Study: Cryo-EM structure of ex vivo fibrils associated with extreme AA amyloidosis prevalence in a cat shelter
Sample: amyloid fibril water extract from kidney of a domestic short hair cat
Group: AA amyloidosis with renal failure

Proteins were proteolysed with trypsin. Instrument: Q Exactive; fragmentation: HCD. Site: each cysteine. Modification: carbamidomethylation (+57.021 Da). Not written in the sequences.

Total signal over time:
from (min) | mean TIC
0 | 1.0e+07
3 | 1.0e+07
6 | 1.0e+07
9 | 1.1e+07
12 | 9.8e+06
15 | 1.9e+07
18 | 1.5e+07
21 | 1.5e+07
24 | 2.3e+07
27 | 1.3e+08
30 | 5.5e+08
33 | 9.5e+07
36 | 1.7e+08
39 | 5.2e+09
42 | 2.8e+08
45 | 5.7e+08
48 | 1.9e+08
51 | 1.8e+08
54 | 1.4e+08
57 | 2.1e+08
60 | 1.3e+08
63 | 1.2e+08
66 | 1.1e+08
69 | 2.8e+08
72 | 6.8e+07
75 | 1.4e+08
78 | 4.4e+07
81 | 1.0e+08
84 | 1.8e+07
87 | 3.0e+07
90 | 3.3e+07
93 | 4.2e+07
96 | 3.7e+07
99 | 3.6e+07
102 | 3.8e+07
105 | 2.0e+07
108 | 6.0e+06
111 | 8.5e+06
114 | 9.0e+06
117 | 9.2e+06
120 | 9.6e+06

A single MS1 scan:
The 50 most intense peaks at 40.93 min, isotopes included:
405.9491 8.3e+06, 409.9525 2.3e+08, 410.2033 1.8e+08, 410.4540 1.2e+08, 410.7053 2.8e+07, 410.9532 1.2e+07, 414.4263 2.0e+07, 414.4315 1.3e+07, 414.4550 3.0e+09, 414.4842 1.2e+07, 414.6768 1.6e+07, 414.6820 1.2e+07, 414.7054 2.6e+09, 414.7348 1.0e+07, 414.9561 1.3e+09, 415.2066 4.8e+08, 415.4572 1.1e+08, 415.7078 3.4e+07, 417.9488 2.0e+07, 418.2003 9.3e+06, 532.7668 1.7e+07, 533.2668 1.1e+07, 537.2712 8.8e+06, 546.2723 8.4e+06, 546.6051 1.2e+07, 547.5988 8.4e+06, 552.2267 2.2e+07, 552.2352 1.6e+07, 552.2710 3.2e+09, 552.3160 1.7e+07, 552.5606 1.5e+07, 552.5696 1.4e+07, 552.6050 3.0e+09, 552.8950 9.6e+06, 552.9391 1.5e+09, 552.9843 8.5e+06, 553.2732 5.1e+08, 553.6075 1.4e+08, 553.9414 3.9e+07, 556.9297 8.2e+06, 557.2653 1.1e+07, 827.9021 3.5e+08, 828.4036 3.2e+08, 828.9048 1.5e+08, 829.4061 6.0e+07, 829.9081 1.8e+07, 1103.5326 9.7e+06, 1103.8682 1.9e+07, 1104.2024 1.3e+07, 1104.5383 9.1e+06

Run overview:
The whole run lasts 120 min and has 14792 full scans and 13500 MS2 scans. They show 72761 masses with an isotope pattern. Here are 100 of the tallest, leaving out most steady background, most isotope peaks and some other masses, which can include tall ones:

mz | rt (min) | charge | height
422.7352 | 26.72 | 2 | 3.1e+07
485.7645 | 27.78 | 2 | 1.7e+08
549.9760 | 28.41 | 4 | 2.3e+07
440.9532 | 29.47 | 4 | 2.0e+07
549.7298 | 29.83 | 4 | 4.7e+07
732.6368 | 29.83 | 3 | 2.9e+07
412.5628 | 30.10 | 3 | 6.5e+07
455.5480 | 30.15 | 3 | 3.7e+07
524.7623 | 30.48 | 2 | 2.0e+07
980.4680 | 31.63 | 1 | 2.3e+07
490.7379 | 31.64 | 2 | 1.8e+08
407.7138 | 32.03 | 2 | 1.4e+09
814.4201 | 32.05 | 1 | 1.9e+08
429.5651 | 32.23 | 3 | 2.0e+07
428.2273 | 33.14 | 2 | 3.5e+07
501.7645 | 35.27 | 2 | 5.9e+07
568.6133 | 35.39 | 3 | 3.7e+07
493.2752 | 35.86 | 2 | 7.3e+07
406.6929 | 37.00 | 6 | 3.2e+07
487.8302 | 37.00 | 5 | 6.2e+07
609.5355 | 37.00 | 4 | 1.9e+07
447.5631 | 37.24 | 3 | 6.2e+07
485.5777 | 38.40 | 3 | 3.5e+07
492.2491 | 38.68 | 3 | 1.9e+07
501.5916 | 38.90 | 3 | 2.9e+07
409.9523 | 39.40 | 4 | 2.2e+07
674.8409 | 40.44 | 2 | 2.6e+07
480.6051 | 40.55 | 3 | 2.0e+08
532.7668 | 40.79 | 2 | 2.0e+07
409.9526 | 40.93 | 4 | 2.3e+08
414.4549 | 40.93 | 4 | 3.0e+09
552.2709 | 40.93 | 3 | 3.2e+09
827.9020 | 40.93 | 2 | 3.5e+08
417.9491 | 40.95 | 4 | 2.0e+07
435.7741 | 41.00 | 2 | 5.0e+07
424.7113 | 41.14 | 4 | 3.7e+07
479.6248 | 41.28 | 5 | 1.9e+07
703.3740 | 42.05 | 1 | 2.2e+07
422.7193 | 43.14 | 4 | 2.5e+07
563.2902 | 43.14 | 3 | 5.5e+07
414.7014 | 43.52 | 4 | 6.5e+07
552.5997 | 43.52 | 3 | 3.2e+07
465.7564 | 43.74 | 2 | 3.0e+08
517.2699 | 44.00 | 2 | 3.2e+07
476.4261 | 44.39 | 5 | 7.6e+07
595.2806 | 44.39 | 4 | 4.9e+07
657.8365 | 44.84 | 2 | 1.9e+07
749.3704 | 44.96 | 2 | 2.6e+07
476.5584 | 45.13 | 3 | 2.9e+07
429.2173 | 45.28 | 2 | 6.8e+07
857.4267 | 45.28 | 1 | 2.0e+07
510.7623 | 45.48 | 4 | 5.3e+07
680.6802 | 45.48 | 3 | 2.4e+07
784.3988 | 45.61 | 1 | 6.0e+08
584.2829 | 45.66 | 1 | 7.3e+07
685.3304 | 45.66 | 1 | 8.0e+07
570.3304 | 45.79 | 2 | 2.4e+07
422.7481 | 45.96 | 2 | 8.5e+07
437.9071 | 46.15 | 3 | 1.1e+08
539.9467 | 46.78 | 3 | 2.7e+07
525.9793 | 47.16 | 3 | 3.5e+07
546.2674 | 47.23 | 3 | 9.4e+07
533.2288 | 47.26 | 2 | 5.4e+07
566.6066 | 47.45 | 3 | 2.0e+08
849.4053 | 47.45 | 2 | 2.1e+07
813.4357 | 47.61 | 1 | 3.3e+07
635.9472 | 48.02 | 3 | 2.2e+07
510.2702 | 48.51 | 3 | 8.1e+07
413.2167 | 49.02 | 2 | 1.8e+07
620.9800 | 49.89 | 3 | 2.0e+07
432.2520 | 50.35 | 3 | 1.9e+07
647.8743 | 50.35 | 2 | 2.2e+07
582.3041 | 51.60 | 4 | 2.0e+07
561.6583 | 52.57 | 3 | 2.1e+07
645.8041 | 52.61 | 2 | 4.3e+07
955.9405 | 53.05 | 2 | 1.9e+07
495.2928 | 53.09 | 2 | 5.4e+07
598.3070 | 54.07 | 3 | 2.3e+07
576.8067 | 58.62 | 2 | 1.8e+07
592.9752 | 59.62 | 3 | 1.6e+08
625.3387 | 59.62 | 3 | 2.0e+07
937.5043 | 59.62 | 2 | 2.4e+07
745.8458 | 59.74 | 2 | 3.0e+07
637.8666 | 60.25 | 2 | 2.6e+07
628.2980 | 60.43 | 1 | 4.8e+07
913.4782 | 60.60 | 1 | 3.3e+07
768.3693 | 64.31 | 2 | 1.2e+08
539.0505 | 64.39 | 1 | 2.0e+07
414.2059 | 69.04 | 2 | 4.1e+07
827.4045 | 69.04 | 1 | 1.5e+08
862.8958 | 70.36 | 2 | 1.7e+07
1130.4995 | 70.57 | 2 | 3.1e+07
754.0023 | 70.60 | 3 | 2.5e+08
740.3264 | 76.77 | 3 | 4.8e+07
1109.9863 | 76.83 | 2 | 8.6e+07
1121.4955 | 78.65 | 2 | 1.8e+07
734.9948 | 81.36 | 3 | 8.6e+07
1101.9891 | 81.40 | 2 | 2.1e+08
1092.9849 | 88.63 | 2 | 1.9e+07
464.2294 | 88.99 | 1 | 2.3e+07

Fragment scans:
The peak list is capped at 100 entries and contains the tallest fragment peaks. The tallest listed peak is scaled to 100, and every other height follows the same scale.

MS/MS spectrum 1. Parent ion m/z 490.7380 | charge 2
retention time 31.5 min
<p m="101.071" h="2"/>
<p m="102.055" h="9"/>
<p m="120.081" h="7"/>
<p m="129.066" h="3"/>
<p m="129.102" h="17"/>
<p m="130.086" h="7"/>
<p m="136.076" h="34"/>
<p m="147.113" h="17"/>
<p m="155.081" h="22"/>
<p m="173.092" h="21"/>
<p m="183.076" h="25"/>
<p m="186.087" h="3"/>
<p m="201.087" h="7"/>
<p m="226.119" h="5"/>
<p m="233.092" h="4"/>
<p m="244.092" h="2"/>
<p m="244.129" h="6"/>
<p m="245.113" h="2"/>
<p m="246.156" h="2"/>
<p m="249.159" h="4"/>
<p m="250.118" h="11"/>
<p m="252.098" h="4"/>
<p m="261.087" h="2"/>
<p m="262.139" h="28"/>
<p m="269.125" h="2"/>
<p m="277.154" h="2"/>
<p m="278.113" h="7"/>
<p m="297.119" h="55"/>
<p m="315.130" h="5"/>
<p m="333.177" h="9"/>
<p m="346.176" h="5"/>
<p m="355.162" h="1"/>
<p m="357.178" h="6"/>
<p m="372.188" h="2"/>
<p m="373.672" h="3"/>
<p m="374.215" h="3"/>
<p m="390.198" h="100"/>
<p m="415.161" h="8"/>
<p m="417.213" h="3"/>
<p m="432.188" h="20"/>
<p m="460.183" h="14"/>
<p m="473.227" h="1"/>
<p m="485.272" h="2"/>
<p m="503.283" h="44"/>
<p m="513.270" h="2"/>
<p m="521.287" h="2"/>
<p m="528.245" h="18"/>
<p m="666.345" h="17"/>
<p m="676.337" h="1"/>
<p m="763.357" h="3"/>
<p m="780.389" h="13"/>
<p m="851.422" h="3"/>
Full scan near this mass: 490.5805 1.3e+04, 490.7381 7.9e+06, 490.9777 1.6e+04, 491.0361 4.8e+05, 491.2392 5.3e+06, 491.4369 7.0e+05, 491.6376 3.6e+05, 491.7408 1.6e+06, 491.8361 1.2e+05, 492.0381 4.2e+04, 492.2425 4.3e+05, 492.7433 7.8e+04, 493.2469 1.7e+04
Possible identities:
* EANYIGADK: 99%
Interpreted peaks:
  390.198 y4+
  297.119 b3-H2O+
  503.283 y5+
  136.076 imm Y
  262.139 y2+
  183.076 b2-H2O+
  173.092 a2+
  129.102 y1-H2O+
  666.345 y6+
  147.113 y1+
  460.183 b4-H2O+
  780.389 y7+
  250.118 internal NY-CO
  333.177 y3+
  102.055 a1+
  130.086 y1-NH3+
  278.113 internal NY
  201.087 b2+
  244.129 y2-H2O+
  357.178 internal IGAD
  315.130 b3+
  249.159 internal YI-CO
  186.087 internal AN
  417.213 y8-H2O++
  763.357 y7-NH3+
  129.066 internal GA
  851.422 y8+
  244.092 internal GAD
  101.071 internal GA-CO
  372.188 y4-H2O+
  277.154 internal YI
  245.113 y2-NH3+
  485.272 y5-H2O+

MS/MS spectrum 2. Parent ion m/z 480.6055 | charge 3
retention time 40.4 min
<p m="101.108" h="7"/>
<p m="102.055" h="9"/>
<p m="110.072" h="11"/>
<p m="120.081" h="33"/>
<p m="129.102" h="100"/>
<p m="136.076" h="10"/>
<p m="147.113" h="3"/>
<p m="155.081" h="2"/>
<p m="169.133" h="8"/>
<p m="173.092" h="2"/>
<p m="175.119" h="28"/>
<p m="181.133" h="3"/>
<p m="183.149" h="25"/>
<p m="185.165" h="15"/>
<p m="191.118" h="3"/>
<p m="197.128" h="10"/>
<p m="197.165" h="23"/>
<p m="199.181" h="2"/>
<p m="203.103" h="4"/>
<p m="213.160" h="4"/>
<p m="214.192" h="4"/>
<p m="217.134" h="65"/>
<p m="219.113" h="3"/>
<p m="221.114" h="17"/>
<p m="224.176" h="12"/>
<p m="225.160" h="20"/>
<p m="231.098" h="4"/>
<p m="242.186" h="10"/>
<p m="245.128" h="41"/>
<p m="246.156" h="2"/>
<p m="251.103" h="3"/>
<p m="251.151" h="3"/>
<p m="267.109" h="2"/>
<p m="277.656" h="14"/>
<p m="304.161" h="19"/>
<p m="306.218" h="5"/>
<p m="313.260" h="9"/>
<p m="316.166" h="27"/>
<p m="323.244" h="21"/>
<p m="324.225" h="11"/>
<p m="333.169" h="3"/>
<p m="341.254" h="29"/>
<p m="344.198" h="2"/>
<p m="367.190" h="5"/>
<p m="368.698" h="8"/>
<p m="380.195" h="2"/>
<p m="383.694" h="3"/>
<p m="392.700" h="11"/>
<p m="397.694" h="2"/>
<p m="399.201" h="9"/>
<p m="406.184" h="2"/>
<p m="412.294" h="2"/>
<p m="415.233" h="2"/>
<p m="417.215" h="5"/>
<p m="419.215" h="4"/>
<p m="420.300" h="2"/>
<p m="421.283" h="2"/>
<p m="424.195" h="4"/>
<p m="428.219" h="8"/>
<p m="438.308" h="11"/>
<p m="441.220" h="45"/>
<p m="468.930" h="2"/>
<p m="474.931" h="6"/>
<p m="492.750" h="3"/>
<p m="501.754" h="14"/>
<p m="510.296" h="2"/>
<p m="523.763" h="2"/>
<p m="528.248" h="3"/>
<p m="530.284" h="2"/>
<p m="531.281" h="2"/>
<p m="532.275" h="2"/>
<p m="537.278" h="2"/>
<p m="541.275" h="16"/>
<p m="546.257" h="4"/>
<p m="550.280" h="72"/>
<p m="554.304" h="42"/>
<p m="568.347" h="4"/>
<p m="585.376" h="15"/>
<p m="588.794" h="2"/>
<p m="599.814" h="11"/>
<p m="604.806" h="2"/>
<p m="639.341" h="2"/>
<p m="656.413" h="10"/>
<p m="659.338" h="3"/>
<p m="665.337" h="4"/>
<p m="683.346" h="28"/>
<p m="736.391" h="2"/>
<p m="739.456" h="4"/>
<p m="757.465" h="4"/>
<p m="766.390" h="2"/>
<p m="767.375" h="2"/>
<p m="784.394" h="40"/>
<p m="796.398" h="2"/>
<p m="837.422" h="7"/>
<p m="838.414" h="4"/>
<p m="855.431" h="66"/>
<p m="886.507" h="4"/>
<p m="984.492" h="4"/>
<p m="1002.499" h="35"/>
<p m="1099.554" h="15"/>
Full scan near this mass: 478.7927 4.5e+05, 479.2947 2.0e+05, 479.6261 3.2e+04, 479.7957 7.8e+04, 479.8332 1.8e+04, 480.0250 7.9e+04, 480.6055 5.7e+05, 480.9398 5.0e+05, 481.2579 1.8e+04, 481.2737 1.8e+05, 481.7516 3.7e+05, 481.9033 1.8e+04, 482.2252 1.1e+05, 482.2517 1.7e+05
Possible identities:
* KLVPFATELHER: 99%
Interpreted peaks:
  550.280 y9++
  855.431 y7+
  217.134 internal PF-CO
  441.220 y3+
  554.304 y4+
  245.128 internal PF
  784.394 y6+
  1002.499 y8+
  120.081 imm F
  341.254 b3+
  175.119 y1+
  683.346 y5+
  316.166 internal PFA
  323.244 b3-H2O+
  225.160 b2-NH3+
  304.161 y2+
  221.114 y3++
  541.275 y9-H2O++
  585.376 b5+
  1099.554 y9+
  185.165 internal LV-CO
  501.754 y8++
  277.656 y4++
  224.176 b2-H2O+
  110.072 imm H
  392.700 y6++
  599.814 y10++
  324.225 b3-NH3+
  438.308 b4+
  656.413 b6+
  197.128 internal VP
  242.186 b2+
  102.055 imm E
  313.260 a3+
  428.219 y7++
  169.133 internal VP-CO
  837.422 y7-H2O+
  101.108 a1+
  474.931 prec-NH3+++
  367.190 y9+++
  417.215 internal PFAT
  984.492 y8-H2O+
  203.103 internal TE-CO
  546.257 internal PFATE
  214.192 a2+
  213.160 internal LV
  886.507 b8+
  231.098 internal TE
  419.215 y7-H2O++
  665.337 y5-H2O+
  424.195 y3-NH3+
  568.347 b5-NH3+
  757.465 b7+
  739.456 b7-H2O+
  383.694 y6-H2O++
  333.169 y5-H2O++
  492.750 y8-H2O++
  219.113 internal FA
  191.118 internal FA-CO
  251.151 internal LH
  659.338 internal PFATEL
  420.300 b4-H2O+
  173.092 internal AT
  155.081 internal AT-H2O
  766.390 y6-H2O+
  767.375 y6-NH3+
  421.283 b4-NH3+
  380.195 internal ELH
  344.198 internal VPF
  267.109 internal HE
  537.278 y4-NH3+
  415.233 internal VPFA

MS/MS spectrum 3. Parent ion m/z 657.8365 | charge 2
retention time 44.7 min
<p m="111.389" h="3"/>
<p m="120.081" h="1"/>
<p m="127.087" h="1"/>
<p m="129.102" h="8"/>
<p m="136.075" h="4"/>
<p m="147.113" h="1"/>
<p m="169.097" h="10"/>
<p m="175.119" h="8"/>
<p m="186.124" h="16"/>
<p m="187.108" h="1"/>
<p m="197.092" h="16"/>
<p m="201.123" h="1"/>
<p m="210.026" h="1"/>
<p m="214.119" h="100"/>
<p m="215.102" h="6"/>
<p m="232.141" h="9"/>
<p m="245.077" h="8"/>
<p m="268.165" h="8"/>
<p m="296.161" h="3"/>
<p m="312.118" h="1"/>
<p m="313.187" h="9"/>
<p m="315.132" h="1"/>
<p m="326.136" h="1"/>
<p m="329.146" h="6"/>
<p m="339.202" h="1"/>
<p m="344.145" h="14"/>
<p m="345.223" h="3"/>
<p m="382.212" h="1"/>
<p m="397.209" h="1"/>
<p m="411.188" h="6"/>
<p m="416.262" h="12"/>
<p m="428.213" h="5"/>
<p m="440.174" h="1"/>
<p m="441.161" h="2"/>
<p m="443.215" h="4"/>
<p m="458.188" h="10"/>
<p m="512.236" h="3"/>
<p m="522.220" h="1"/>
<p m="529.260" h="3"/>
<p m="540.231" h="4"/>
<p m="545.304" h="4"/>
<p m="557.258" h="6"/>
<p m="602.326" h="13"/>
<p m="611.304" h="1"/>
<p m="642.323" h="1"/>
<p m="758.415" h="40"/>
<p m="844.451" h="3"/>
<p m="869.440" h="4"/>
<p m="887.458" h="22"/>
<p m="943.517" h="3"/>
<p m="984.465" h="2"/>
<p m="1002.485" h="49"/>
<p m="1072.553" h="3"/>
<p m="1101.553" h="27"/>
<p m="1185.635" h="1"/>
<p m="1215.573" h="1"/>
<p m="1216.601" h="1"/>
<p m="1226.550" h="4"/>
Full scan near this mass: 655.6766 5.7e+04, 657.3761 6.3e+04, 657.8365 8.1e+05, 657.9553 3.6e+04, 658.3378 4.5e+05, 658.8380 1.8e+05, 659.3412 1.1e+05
Possible identities:
* VNVDEVGGEALGR: 99%
Interpreted peaks:
  214.119 b2+
  1002.485 y10+
  758.415 y8+
  1101.553 y11+
  887.458 y9+
  186.124 a2+
  197.092 b2-NH3+
  344.145 internal VDE
  602.326 y6+
  416.262 y4+
  458.188 internal NVDE
  313.187 b3+
  232.141 y2+
  245.077 internal DE
  175.119 y1+
  557.258 b5+
  411.188 b4-NH3+
  215.102 internal VD
  329.146 internal NVD
  428.213 b4+
  540.231 b5-NH3+
  443.215 internal VDEV
  869.440 y9-H2O+
  545.304 y5+
  345.223 y3+
  296.161 b3-NH3+
  529.260 a5+
  187.108 internal VD-CO
  326.136 internal VDE-H2O
  315.132 internal GGEA
  642.323 y7-NH3+

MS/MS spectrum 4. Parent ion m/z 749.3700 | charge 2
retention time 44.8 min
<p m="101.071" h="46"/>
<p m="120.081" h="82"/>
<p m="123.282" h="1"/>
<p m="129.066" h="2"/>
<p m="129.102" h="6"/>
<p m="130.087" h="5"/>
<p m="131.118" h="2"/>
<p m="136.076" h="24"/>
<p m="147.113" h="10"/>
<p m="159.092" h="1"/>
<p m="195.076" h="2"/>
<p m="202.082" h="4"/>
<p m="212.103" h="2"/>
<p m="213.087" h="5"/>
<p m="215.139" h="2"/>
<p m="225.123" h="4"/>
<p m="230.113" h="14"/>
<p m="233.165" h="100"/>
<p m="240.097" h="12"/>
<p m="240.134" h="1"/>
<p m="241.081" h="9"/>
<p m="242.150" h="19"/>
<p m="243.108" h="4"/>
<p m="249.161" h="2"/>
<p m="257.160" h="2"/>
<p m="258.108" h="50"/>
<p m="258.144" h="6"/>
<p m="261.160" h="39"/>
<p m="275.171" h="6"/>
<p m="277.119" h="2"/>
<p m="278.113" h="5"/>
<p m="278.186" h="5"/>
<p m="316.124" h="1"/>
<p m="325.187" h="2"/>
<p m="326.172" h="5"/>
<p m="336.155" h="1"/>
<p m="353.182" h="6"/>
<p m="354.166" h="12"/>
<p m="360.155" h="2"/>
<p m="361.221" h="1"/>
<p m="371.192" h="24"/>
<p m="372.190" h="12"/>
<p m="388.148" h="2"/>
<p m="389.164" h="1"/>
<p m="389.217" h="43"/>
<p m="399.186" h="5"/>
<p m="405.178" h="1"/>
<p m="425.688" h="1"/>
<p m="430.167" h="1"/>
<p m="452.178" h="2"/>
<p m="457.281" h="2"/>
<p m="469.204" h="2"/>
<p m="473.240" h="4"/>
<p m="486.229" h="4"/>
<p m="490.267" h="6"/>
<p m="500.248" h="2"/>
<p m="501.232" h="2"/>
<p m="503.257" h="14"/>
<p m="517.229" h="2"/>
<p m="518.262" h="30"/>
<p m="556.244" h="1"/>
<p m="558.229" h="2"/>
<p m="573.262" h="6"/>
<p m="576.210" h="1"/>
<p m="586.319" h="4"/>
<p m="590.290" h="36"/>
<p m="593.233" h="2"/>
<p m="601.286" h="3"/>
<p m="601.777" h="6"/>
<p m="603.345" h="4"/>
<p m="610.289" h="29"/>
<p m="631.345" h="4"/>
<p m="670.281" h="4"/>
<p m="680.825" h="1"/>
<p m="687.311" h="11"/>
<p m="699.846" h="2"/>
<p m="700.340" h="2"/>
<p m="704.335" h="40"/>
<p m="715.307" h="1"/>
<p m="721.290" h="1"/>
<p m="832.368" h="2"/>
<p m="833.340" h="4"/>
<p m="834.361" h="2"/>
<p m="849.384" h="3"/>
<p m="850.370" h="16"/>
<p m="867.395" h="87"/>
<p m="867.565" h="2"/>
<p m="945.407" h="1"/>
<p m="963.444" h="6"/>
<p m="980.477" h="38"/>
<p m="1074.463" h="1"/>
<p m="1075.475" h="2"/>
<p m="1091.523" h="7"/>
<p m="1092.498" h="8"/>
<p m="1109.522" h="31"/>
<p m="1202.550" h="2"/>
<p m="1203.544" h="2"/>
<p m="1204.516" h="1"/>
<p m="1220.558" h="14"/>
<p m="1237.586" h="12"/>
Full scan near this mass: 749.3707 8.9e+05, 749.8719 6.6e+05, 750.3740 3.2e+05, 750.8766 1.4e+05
Possible identities:
* FLQEIYNSNNQK: 99%
Interpreted peaks:
  233.165 a2+
  867.395 y7+
  120.081 imm F
  258.108 internal QE
  101.071 imm Q
  389.217 b3+
  704.335 y6+
  261.160 b2+
  980.477 y8+
  590.290 y5+
  1109.522 b9+
  518.262 b4+
  610.289 y10-H2O++
  371.192 internal LQE
  136.076 imm Y
  242.150 internal LQ
  850.370 y7-NH3+
  1220.558 y10-NH3+
  503.257 y4+
  230.113 internal QE-CO
  1237.586 y10+
  240.097 internal QE-H2O
  372.190 b3-NH3+
  687.311 y6-NH3+
  147.113 y1+
  1092.498 b9-NH3+
  1091.523 b9-H2O+
  275.171 y2+
  258.144 y2-NH3+
  353.182 internal LQE-H2O
  129.102 y1-H2O+
  963.444 y8-NH3+
  490.267 a4+
  573.262 y5-NH3+
  278.113 internal YN
  130.087 y1-NH3+
  243.108 internal NQ
  631.345 b5+
  202.082 internal NS
  486.229 y4-NH3+
  849.384 y7-H2O+
  501.232 b4-NH3+
  500.248 b4-H2O+
  257.160 y2-H2O+
  425.688 y7-NH3++
  316.124 internal NSN
  361.221 a3+
  430.167 internal NSNN

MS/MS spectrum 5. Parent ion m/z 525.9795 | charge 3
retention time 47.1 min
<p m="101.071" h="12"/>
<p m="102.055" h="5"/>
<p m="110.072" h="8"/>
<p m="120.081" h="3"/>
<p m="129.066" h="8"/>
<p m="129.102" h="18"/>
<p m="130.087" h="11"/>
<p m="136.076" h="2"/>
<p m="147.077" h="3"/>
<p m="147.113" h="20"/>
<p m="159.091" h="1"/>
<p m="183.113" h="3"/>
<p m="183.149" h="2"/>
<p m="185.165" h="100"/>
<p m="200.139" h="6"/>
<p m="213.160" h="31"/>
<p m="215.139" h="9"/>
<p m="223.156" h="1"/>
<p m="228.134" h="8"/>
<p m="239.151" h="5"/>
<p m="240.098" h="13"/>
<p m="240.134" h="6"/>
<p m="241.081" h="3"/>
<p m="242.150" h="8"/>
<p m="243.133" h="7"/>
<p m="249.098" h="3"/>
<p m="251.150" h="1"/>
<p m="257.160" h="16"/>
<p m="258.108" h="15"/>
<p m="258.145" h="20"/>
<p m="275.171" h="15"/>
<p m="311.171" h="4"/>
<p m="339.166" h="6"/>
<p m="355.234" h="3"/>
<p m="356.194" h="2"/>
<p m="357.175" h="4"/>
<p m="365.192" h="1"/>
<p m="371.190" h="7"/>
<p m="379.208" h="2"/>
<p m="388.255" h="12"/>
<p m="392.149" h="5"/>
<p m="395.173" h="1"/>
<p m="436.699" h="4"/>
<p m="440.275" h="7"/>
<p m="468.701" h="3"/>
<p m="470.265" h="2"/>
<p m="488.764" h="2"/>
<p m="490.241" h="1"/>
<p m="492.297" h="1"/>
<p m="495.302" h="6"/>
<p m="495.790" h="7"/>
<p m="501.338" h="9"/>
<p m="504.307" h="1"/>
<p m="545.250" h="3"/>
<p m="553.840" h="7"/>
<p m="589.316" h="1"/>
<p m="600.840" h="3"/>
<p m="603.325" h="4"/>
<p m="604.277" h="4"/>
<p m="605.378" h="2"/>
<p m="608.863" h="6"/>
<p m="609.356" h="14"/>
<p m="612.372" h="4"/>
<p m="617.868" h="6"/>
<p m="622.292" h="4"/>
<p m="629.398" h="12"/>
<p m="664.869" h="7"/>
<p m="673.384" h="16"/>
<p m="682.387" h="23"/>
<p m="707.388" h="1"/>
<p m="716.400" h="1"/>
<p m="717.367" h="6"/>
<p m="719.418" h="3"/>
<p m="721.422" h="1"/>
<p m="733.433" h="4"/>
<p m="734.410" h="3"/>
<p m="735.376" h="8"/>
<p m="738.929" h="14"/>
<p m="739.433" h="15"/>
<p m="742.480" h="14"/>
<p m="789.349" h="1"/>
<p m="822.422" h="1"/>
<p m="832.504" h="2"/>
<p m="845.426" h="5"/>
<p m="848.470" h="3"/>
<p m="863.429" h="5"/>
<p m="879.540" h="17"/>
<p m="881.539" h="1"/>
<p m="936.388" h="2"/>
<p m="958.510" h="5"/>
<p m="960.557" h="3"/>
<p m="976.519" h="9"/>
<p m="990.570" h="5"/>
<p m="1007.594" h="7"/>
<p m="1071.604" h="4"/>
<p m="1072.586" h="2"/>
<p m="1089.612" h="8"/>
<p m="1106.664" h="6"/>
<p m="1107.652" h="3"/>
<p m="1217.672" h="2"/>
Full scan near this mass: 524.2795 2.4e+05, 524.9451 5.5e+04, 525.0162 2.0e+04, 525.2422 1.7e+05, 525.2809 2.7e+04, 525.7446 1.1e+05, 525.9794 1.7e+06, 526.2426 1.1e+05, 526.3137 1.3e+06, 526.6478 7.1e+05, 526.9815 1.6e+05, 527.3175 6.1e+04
Possible identities:
* VLEQVQHIQLLQK: 99%
Interpreted peaks:
  185.165 a2+
  213.160 b2+
  682.387 y11++
  258.145 y2-NH3+
  147.113 y1+
  129.102 y1-H2O+
  879.540 y7+
  673.384 y11-H2O++
  257.160 y2-H2O+
  258.108 internal EQ
  275.171 y2+
  739.433 y12++ iso1
  738.929 y12++
  609.356 y10-NH3++
  742.480 y6+
  240.098 internal EQ-H2O
  101.071 imm Q
  629.398 y5+
  388.255 y3+
  130.087 y1-NH3+
  501.338 y4+
  215.139 internal LE-CO
  110.072 imm H
  228.134 internal QV
  242.150 internal IQ
  243.133 internal LE
  440.275 y7++
  495.790 y8-NH3++
  371.190 internal LEQ
  553.840 y9++
  1007.594 y8+
  339.166 internal EQV-H2O
  617.868 y10++
  200.139 internal QV-CO
  1106.664 y9+
  102.055 imm E
  990.570 y8-NH3+
  357.175 internal EQV
  612.372 y5-NH3+
  355.234 internal IQL
  379.208 internal QHI
  356.194 internal QVQ
  470.265 b4+
  251.150 internal HI
  365.192 internal VQH
  504.307 y8++
  223.156 internal HI-CO

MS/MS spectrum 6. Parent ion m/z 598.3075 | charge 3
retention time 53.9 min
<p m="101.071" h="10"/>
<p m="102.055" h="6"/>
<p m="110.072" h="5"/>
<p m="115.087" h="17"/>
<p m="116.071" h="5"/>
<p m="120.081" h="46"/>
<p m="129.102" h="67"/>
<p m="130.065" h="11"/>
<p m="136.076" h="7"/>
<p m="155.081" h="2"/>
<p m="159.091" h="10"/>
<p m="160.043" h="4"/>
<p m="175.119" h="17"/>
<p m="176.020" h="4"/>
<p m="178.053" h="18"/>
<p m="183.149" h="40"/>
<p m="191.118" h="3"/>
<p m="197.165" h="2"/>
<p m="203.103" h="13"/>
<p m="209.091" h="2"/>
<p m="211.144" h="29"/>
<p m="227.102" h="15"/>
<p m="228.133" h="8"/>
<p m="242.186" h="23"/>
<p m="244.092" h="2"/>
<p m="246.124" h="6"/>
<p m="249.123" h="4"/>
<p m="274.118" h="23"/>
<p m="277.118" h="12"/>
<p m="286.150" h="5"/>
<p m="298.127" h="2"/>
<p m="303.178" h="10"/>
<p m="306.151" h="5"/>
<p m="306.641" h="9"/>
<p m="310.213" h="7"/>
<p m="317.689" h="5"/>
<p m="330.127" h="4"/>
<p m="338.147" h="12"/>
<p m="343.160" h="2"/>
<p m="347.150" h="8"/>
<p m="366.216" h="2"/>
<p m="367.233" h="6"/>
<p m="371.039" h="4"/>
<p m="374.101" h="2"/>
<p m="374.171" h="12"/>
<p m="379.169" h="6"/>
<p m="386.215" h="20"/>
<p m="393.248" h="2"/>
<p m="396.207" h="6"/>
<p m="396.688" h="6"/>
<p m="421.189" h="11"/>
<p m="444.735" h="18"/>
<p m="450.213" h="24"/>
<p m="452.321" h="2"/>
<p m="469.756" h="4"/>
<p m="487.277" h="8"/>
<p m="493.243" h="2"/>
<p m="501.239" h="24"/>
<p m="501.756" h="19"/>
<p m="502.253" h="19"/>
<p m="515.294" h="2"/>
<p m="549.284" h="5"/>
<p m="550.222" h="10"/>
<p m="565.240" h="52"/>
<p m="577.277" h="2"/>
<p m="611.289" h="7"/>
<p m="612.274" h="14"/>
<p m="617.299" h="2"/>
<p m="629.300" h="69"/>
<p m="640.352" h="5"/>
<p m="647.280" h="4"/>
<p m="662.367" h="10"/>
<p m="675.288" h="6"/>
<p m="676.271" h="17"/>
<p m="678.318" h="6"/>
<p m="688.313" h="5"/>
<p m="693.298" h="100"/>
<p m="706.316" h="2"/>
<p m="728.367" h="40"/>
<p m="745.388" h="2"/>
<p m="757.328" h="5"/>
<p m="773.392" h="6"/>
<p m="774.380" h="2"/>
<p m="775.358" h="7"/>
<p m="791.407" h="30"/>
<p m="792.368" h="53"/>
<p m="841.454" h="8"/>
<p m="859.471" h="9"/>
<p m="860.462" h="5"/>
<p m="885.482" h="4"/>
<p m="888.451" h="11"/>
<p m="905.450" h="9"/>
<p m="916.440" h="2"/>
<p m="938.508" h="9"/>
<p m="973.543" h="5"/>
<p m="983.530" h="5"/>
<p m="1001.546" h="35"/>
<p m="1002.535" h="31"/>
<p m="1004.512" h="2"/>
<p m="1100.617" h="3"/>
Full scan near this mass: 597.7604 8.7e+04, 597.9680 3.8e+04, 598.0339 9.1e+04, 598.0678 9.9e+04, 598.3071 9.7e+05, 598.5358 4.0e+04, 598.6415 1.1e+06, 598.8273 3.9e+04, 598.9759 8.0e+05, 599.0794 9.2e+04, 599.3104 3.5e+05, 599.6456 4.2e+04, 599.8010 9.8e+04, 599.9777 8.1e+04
Possible identities:
* LKSWFEPLVQDM(ox)QR: 99%
Interpreted peaks:
  693.298 y5+
  629.300 y5-CH4SO+
  792.368 y6+
  565.240 y4+
  120.081 imm F
  728.367 y6-CH4SO+
  183.149 internal PL-CO
  1001.546 b8+
  791.407 b6+
  211.144 internal PL
  501.239 y4-CH4SO+
  450.213 y3+
  242.186 b2+
  274.118 y4-H2O++
  386.215 y3-CH4SO+
  502.253 y8++ iso1
  501.756 y8++
  444.735 b7++
  676.271 y5-NH3+
  175.119 y1+
  227.102 internal EP
  338.147 y5-H2O++
  374.171 internal FEP
  277.118 internal FE
  421.189 internal SWF
  159.091 imm W
  101.071 imm Q
  662.367 b5+
  303.178 y2+
  905.450 y7+
  938.508 y8-CH4SO+
  347.150 y5++
  841.454 y7-CH4SO+
  228.133 internal VQ
  310.213 internal PLV
  102.055 imm E
  396.688 y6++
  675.288 y5-H2O+
  396.207 b6++
  773.392 b6-H2O+
  983.530 b8-H2O+
  286.150 y2-NH3+
  549.284 internal KSWF
  469.756 y8-CH4SO++
  249.123 internal FE-CO
  1100.617 b9+
  515.294 b4+
  343.160 internal VQD
  209.091 internal EP-H2O
  244.092 internal QD
  493.243 y8-NH3++
  774.380 b6-NH3+

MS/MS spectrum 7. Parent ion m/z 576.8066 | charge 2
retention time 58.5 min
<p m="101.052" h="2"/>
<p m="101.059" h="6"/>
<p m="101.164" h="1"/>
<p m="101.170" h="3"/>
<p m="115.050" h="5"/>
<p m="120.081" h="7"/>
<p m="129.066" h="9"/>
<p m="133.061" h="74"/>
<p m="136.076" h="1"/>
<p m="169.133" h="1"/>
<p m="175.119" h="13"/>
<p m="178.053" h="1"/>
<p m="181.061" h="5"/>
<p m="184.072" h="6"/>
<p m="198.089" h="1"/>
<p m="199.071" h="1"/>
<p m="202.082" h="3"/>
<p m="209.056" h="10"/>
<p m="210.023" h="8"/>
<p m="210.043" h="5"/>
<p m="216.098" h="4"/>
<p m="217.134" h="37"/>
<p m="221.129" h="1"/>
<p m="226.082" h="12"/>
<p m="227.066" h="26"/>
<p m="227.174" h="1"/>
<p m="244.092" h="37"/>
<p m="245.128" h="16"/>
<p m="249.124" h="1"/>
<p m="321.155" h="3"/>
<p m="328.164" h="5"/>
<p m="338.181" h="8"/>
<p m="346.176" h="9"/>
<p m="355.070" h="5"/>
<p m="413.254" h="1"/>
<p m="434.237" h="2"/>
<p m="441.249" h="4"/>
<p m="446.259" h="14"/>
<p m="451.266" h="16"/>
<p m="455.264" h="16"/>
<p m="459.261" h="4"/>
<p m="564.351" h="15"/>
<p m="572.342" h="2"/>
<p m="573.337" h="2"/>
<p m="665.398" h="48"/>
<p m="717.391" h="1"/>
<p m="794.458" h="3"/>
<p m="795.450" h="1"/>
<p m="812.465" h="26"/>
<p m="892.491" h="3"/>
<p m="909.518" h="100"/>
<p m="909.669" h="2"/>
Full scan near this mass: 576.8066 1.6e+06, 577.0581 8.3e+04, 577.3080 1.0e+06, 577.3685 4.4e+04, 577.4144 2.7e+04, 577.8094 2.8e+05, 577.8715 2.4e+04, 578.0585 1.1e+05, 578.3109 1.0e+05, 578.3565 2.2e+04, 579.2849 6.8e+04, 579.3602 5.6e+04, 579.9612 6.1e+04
Possible identities:
* DQPFTILYR: 99%
Interpreted peaks:
  909.518 y7+
  665.398 y5+
  244.092 b2+
  217.134 internal PF-CO
  227.066 b2-NH3+
  812.465 y6+
  245.128 internal PF
  451.266 y3+
  455.264 y7++
  564.351 y4+
  446.259 y7-H2O++
  175.119 y1+
  226.082 b2-H2O+
  346.176 internal PFT
  338.181 y2+
  120.081 imm F
  328.164 internal PFT-H2O
  459.261 internal PFTI
  216.098 a2+
  321.155 y2-NH3+
  892.491 y7-NH3+
  794.458 y6-H2O+
  434.237 y3-NH3+
  572.342 internal PFTIL
  136.076 imm Y
  227.174 internal IL
  249.124 internal FT
  221.129 internal FT-CO

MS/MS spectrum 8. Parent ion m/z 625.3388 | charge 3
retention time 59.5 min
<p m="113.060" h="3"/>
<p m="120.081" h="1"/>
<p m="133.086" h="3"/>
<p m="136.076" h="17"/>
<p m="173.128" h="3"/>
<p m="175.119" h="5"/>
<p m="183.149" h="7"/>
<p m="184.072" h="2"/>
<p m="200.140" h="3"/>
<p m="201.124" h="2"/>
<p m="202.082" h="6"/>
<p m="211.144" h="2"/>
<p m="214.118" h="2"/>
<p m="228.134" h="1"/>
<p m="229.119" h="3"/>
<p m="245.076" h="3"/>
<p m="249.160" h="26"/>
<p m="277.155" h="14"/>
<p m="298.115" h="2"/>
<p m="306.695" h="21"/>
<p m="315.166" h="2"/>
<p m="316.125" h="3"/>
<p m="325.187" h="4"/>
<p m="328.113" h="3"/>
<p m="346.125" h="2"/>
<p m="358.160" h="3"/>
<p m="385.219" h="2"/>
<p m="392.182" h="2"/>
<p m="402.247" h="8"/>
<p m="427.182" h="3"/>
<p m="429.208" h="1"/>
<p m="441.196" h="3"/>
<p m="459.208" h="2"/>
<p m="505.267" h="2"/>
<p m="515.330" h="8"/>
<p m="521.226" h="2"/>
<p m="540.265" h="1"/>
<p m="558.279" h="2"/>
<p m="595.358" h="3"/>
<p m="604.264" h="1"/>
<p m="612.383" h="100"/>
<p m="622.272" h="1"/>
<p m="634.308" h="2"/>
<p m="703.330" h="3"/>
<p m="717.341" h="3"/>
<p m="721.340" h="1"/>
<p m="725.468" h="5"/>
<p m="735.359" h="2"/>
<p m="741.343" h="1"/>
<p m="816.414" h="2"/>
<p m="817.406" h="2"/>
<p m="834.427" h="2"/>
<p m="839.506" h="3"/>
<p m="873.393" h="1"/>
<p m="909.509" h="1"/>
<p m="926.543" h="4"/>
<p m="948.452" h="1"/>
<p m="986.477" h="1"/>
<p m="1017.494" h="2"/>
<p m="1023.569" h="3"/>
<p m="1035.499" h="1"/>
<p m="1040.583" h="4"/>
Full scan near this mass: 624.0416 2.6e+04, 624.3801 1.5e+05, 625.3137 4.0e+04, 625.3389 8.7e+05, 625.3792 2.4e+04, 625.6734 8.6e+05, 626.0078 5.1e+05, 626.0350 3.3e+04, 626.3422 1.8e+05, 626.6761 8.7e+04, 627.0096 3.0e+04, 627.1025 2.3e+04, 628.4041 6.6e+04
Possible identities:
* LYIDETVNSNIPINLR: 99%
Interpreted peaks:
  612.383 y5+
  249.160 a2+
  306.695 y5++
  136.076 imm Y
  277.155 b2+
  515.330 y4+
  402.247 y3+
  183.149 internal IP-CO
  202.082 internal NS
  725.468 y6+
  175.119 y1+
  1040.583 y9+
  926.543 y8+
  325.187 internal NIP
  200.140 internal NI-CO
  595.358 y5-NH3+
  717.341 b6-H2O+
  328.113 internal DET-H2O
  839.506 y7+
  358.160 internal IDE
  173.128 internal TV-CO
  316.125 internal NSN
  229.119 internal ID
  245.076 internal DE
  816.414 b7-H2O+
  211.144 internal IP
  346.125 internal DET
  385.219 y3-NH3+
  392.182 internal YID
  735.359 b6+
  201.124 internal TV
  315.166 internal TVN
  634.308 b5+
  505.267 b4+
  834.427 b7+
  459.208 internal IDET
  298.115 internal NSN-H2O
  521.226 internal YIDE
  184.072 internal NS-H2O
  214.118 internal VN
  1017.494 b9-H2O+
  228.134 internal NI
  429.208 internal NSNI
  1035.499 b9+
  909.509 y8-NH3+

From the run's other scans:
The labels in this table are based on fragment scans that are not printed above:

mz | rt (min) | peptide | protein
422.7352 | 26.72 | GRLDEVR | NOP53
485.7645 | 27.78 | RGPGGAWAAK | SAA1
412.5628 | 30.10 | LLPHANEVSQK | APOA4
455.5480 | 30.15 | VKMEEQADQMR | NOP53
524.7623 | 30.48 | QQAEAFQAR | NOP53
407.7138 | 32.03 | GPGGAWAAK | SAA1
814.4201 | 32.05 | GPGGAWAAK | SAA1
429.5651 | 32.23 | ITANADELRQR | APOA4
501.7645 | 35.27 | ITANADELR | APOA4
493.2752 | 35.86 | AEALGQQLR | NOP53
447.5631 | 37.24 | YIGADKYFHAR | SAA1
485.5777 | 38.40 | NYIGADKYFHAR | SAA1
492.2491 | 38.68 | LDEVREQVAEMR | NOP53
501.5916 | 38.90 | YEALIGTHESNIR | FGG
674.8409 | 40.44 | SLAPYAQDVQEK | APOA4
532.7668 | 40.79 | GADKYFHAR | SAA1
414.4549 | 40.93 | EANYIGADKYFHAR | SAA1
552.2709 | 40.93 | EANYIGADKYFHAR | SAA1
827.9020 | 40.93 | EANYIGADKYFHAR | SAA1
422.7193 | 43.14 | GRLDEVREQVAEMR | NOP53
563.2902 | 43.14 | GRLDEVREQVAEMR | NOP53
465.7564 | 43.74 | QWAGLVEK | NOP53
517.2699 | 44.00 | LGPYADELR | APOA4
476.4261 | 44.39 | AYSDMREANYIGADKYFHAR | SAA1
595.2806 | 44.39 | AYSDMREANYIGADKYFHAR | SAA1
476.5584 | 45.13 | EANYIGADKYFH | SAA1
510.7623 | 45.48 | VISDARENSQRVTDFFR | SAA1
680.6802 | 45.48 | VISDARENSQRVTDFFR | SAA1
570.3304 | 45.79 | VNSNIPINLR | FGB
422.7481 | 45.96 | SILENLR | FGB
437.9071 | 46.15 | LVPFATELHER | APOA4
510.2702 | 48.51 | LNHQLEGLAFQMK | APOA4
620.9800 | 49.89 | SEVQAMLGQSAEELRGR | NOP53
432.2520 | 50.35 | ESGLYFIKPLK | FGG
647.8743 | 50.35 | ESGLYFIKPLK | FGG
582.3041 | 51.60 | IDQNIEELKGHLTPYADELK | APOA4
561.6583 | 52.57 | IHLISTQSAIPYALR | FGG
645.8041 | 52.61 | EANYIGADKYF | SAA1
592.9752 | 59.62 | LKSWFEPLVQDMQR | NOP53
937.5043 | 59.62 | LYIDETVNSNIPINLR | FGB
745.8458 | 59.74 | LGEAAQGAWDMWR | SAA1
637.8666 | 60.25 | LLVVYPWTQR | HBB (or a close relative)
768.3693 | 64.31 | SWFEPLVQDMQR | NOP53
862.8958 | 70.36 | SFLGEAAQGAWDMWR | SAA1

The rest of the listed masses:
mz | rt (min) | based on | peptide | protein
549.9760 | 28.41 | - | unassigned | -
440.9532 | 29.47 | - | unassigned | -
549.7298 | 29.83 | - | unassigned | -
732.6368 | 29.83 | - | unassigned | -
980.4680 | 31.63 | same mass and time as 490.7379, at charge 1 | EANYIGADK | SAA1
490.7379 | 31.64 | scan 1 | EANYIGADK | SAA1
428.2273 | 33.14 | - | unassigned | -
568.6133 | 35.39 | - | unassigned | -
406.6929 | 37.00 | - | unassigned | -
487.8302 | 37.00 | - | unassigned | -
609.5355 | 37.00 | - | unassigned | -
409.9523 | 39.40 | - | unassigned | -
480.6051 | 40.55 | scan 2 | KLVPFATELHER | APOA4
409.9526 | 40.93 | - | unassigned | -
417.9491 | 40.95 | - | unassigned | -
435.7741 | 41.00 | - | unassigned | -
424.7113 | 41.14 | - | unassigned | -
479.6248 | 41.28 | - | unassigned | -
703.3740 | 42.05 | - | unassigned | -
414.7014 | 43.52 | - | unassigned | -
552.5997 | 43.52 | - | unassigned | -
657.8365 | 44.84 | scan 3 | VNVDEVGGEALGR | HBB (or a close relative)
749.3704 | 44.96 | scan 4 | FLQEIYNSNNQK | FGG
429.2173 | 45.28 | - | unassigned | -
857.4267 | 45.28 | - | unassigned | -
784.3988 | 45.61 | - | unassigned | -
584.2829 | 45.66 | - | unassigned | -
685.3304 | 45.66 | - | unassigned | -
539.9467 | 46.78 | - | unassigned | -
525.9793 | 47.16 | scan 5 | VLEQVQHIQLLQK | FGA
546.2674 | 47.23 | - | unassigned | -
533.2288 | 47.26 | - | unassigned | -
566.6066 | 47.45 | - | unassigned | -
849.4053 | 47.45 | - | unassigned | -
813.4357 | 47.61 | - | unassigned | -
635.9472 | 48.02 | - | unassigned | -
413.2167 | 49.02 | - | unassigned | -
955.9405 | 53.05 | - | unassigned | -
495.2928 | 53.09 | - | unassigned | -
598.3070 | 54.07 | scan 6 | LKSWFEPLVQDM(ox)QR | NOP53
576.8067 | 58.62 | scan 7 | DQPFTILYR | FBLN5
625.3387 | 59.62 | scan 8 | LYIDETVNSNIPINLR | FGB
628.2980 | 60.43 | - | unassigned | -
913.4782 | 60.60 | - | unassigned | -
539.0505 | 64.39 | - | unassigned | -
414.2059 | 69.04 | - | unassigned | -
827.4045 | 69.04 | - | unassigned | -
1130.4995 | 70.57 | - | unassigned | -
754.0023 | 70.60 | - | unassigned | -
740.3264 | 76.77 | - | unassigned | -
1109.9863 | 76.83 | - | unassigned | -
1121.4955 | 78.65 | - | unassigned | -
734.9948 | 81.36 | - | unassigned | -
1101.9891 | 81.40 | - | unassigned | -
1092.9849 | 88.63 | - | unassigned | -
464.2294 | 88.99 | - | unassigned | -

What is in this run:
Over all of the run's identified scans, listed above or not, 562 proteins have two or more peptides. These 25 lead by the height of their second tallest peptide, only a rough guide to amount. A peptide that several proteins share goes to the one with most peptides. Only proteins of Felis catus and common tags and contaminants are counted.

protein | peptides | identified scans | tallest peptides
Serum amyloid A protein (SAA1, P19707) | 38 | 353 | 3.2e+09 1.4e+09 1.8e+08
Apolipoprotein E (NOP53, A0ABI7Y791) | 59 | 200 | 3.0e+08 1.6e+08 1.2e+08
Apolipoprotein A-IV (APOA4, M3W955) | 81 | 140 | 2.0e+08 1.1e+08 8.1e+07
Trypsin (P00761, Sus scrofa), a common contaminant | 10 | 28 | 2.0e+08 5.9e+07 1.6e+07
Fibrinogen C-terminal domain-containing protein (FGG, A0ABI7Z2I8) | 27 | 59 | 2.9e+07 2.6e+07 2.2e+07
Fibrinogen beta chain (FGB, A0ABI7Z0Z5) | 30 | 66 | 8.5e+07 2.4e+07 2.4e+07
Histone H4 (A0ABI7YUK7) | 6 | 11 | 2.2e+07 2.2e+07 3.7e+06
Hemoglobin subunit beta-A/B (HBB, P07412) | 33 | 49 | 2.6e+07 1.9e+07 9.8e+06
Hemoglobin subunit alpha (HBA, P07405) | 12 | 20 | 2.7e+07 1.7e+07 8.1e+06
Uromodulin (UMOD, A0ABI7Z939) | 18 | 38 | 2.2e+07 1.6e+07 8.5e+06
Fibrinogen alpha chain (FGA, A0ABI7Z0H7) | 16 | 28 | 3.5e+07 1.4e+07 9.5e+06
Core Histone H2A/H2B/H3 domain-containing protein (A0ABI7YTW4) | 12 | 15 | 2.0e+07 1.3e+07 5.7e+06
Inter-alpha-trypsin inhibitor heavy chain 4 (ITIH4, A0ABI7XZM6) | 43 | 63 | 1.1e+07 1.0e+07 8.3e+06
SMB domain-containing protein (VTN, A0ABI8A335) | 15 | 30 | 1.0e+07 9.9e+06 8.0e+06
EGF-like domain-containing protein (FBLN5, A0ABI7XU86) | 13 | 29 | 1.8e+07 9.8e+06 6.9e+06
Clusterin (CLU, A0ABI7ZKA1) | 20 | 27 | 1.5e+07 8.2e+06 1.1e+06
Actin, cytoplasmic 1 (ACTB, A0ABI7WIJ4) | 37 | 59 | 1.5e+07 8.1e+06 6.7e+06
Albumin (ALB, P49064) | 32 | 40 | 7.2e+06 7.0e+06 5.9e+06
Apolipoprotein A-I (APOA1, A0ABI7YH13) | 26 | 31 | 7.3e+06 7.0e+06 4.9e+06
Fibronectin (FN1, A0ABI7ZUC0) | 32 | 43 | 7.4e+06 6.9e+06 4.5e+06
Ig-like domain-containing protein (A0ABI7Y275) | 7 | 13 | 1.0e+07 6.0e+06 3.4e+06
VWFA domain-containing protein (COL6A1, A0ABI8AFY4) | 29 | 39 | 9.4e+06 5.9e+06 3.3e+06
Ig-like domain-containing protein (A0ABI7X151) | 4 | 8 | 5.8e+06 5.7e+06 6.4e+05
Sterol carrier protein 2 (SCP2, A0ABI7ZBT2) | 38 | 48 | 1.0e+07 5.6e+06 4.8e+06
VWFA domain-containing protein (COL6A2, A0ABI8AFK9) | 26 | 40 | 9.5e+06 5.2e+06 4.7e+06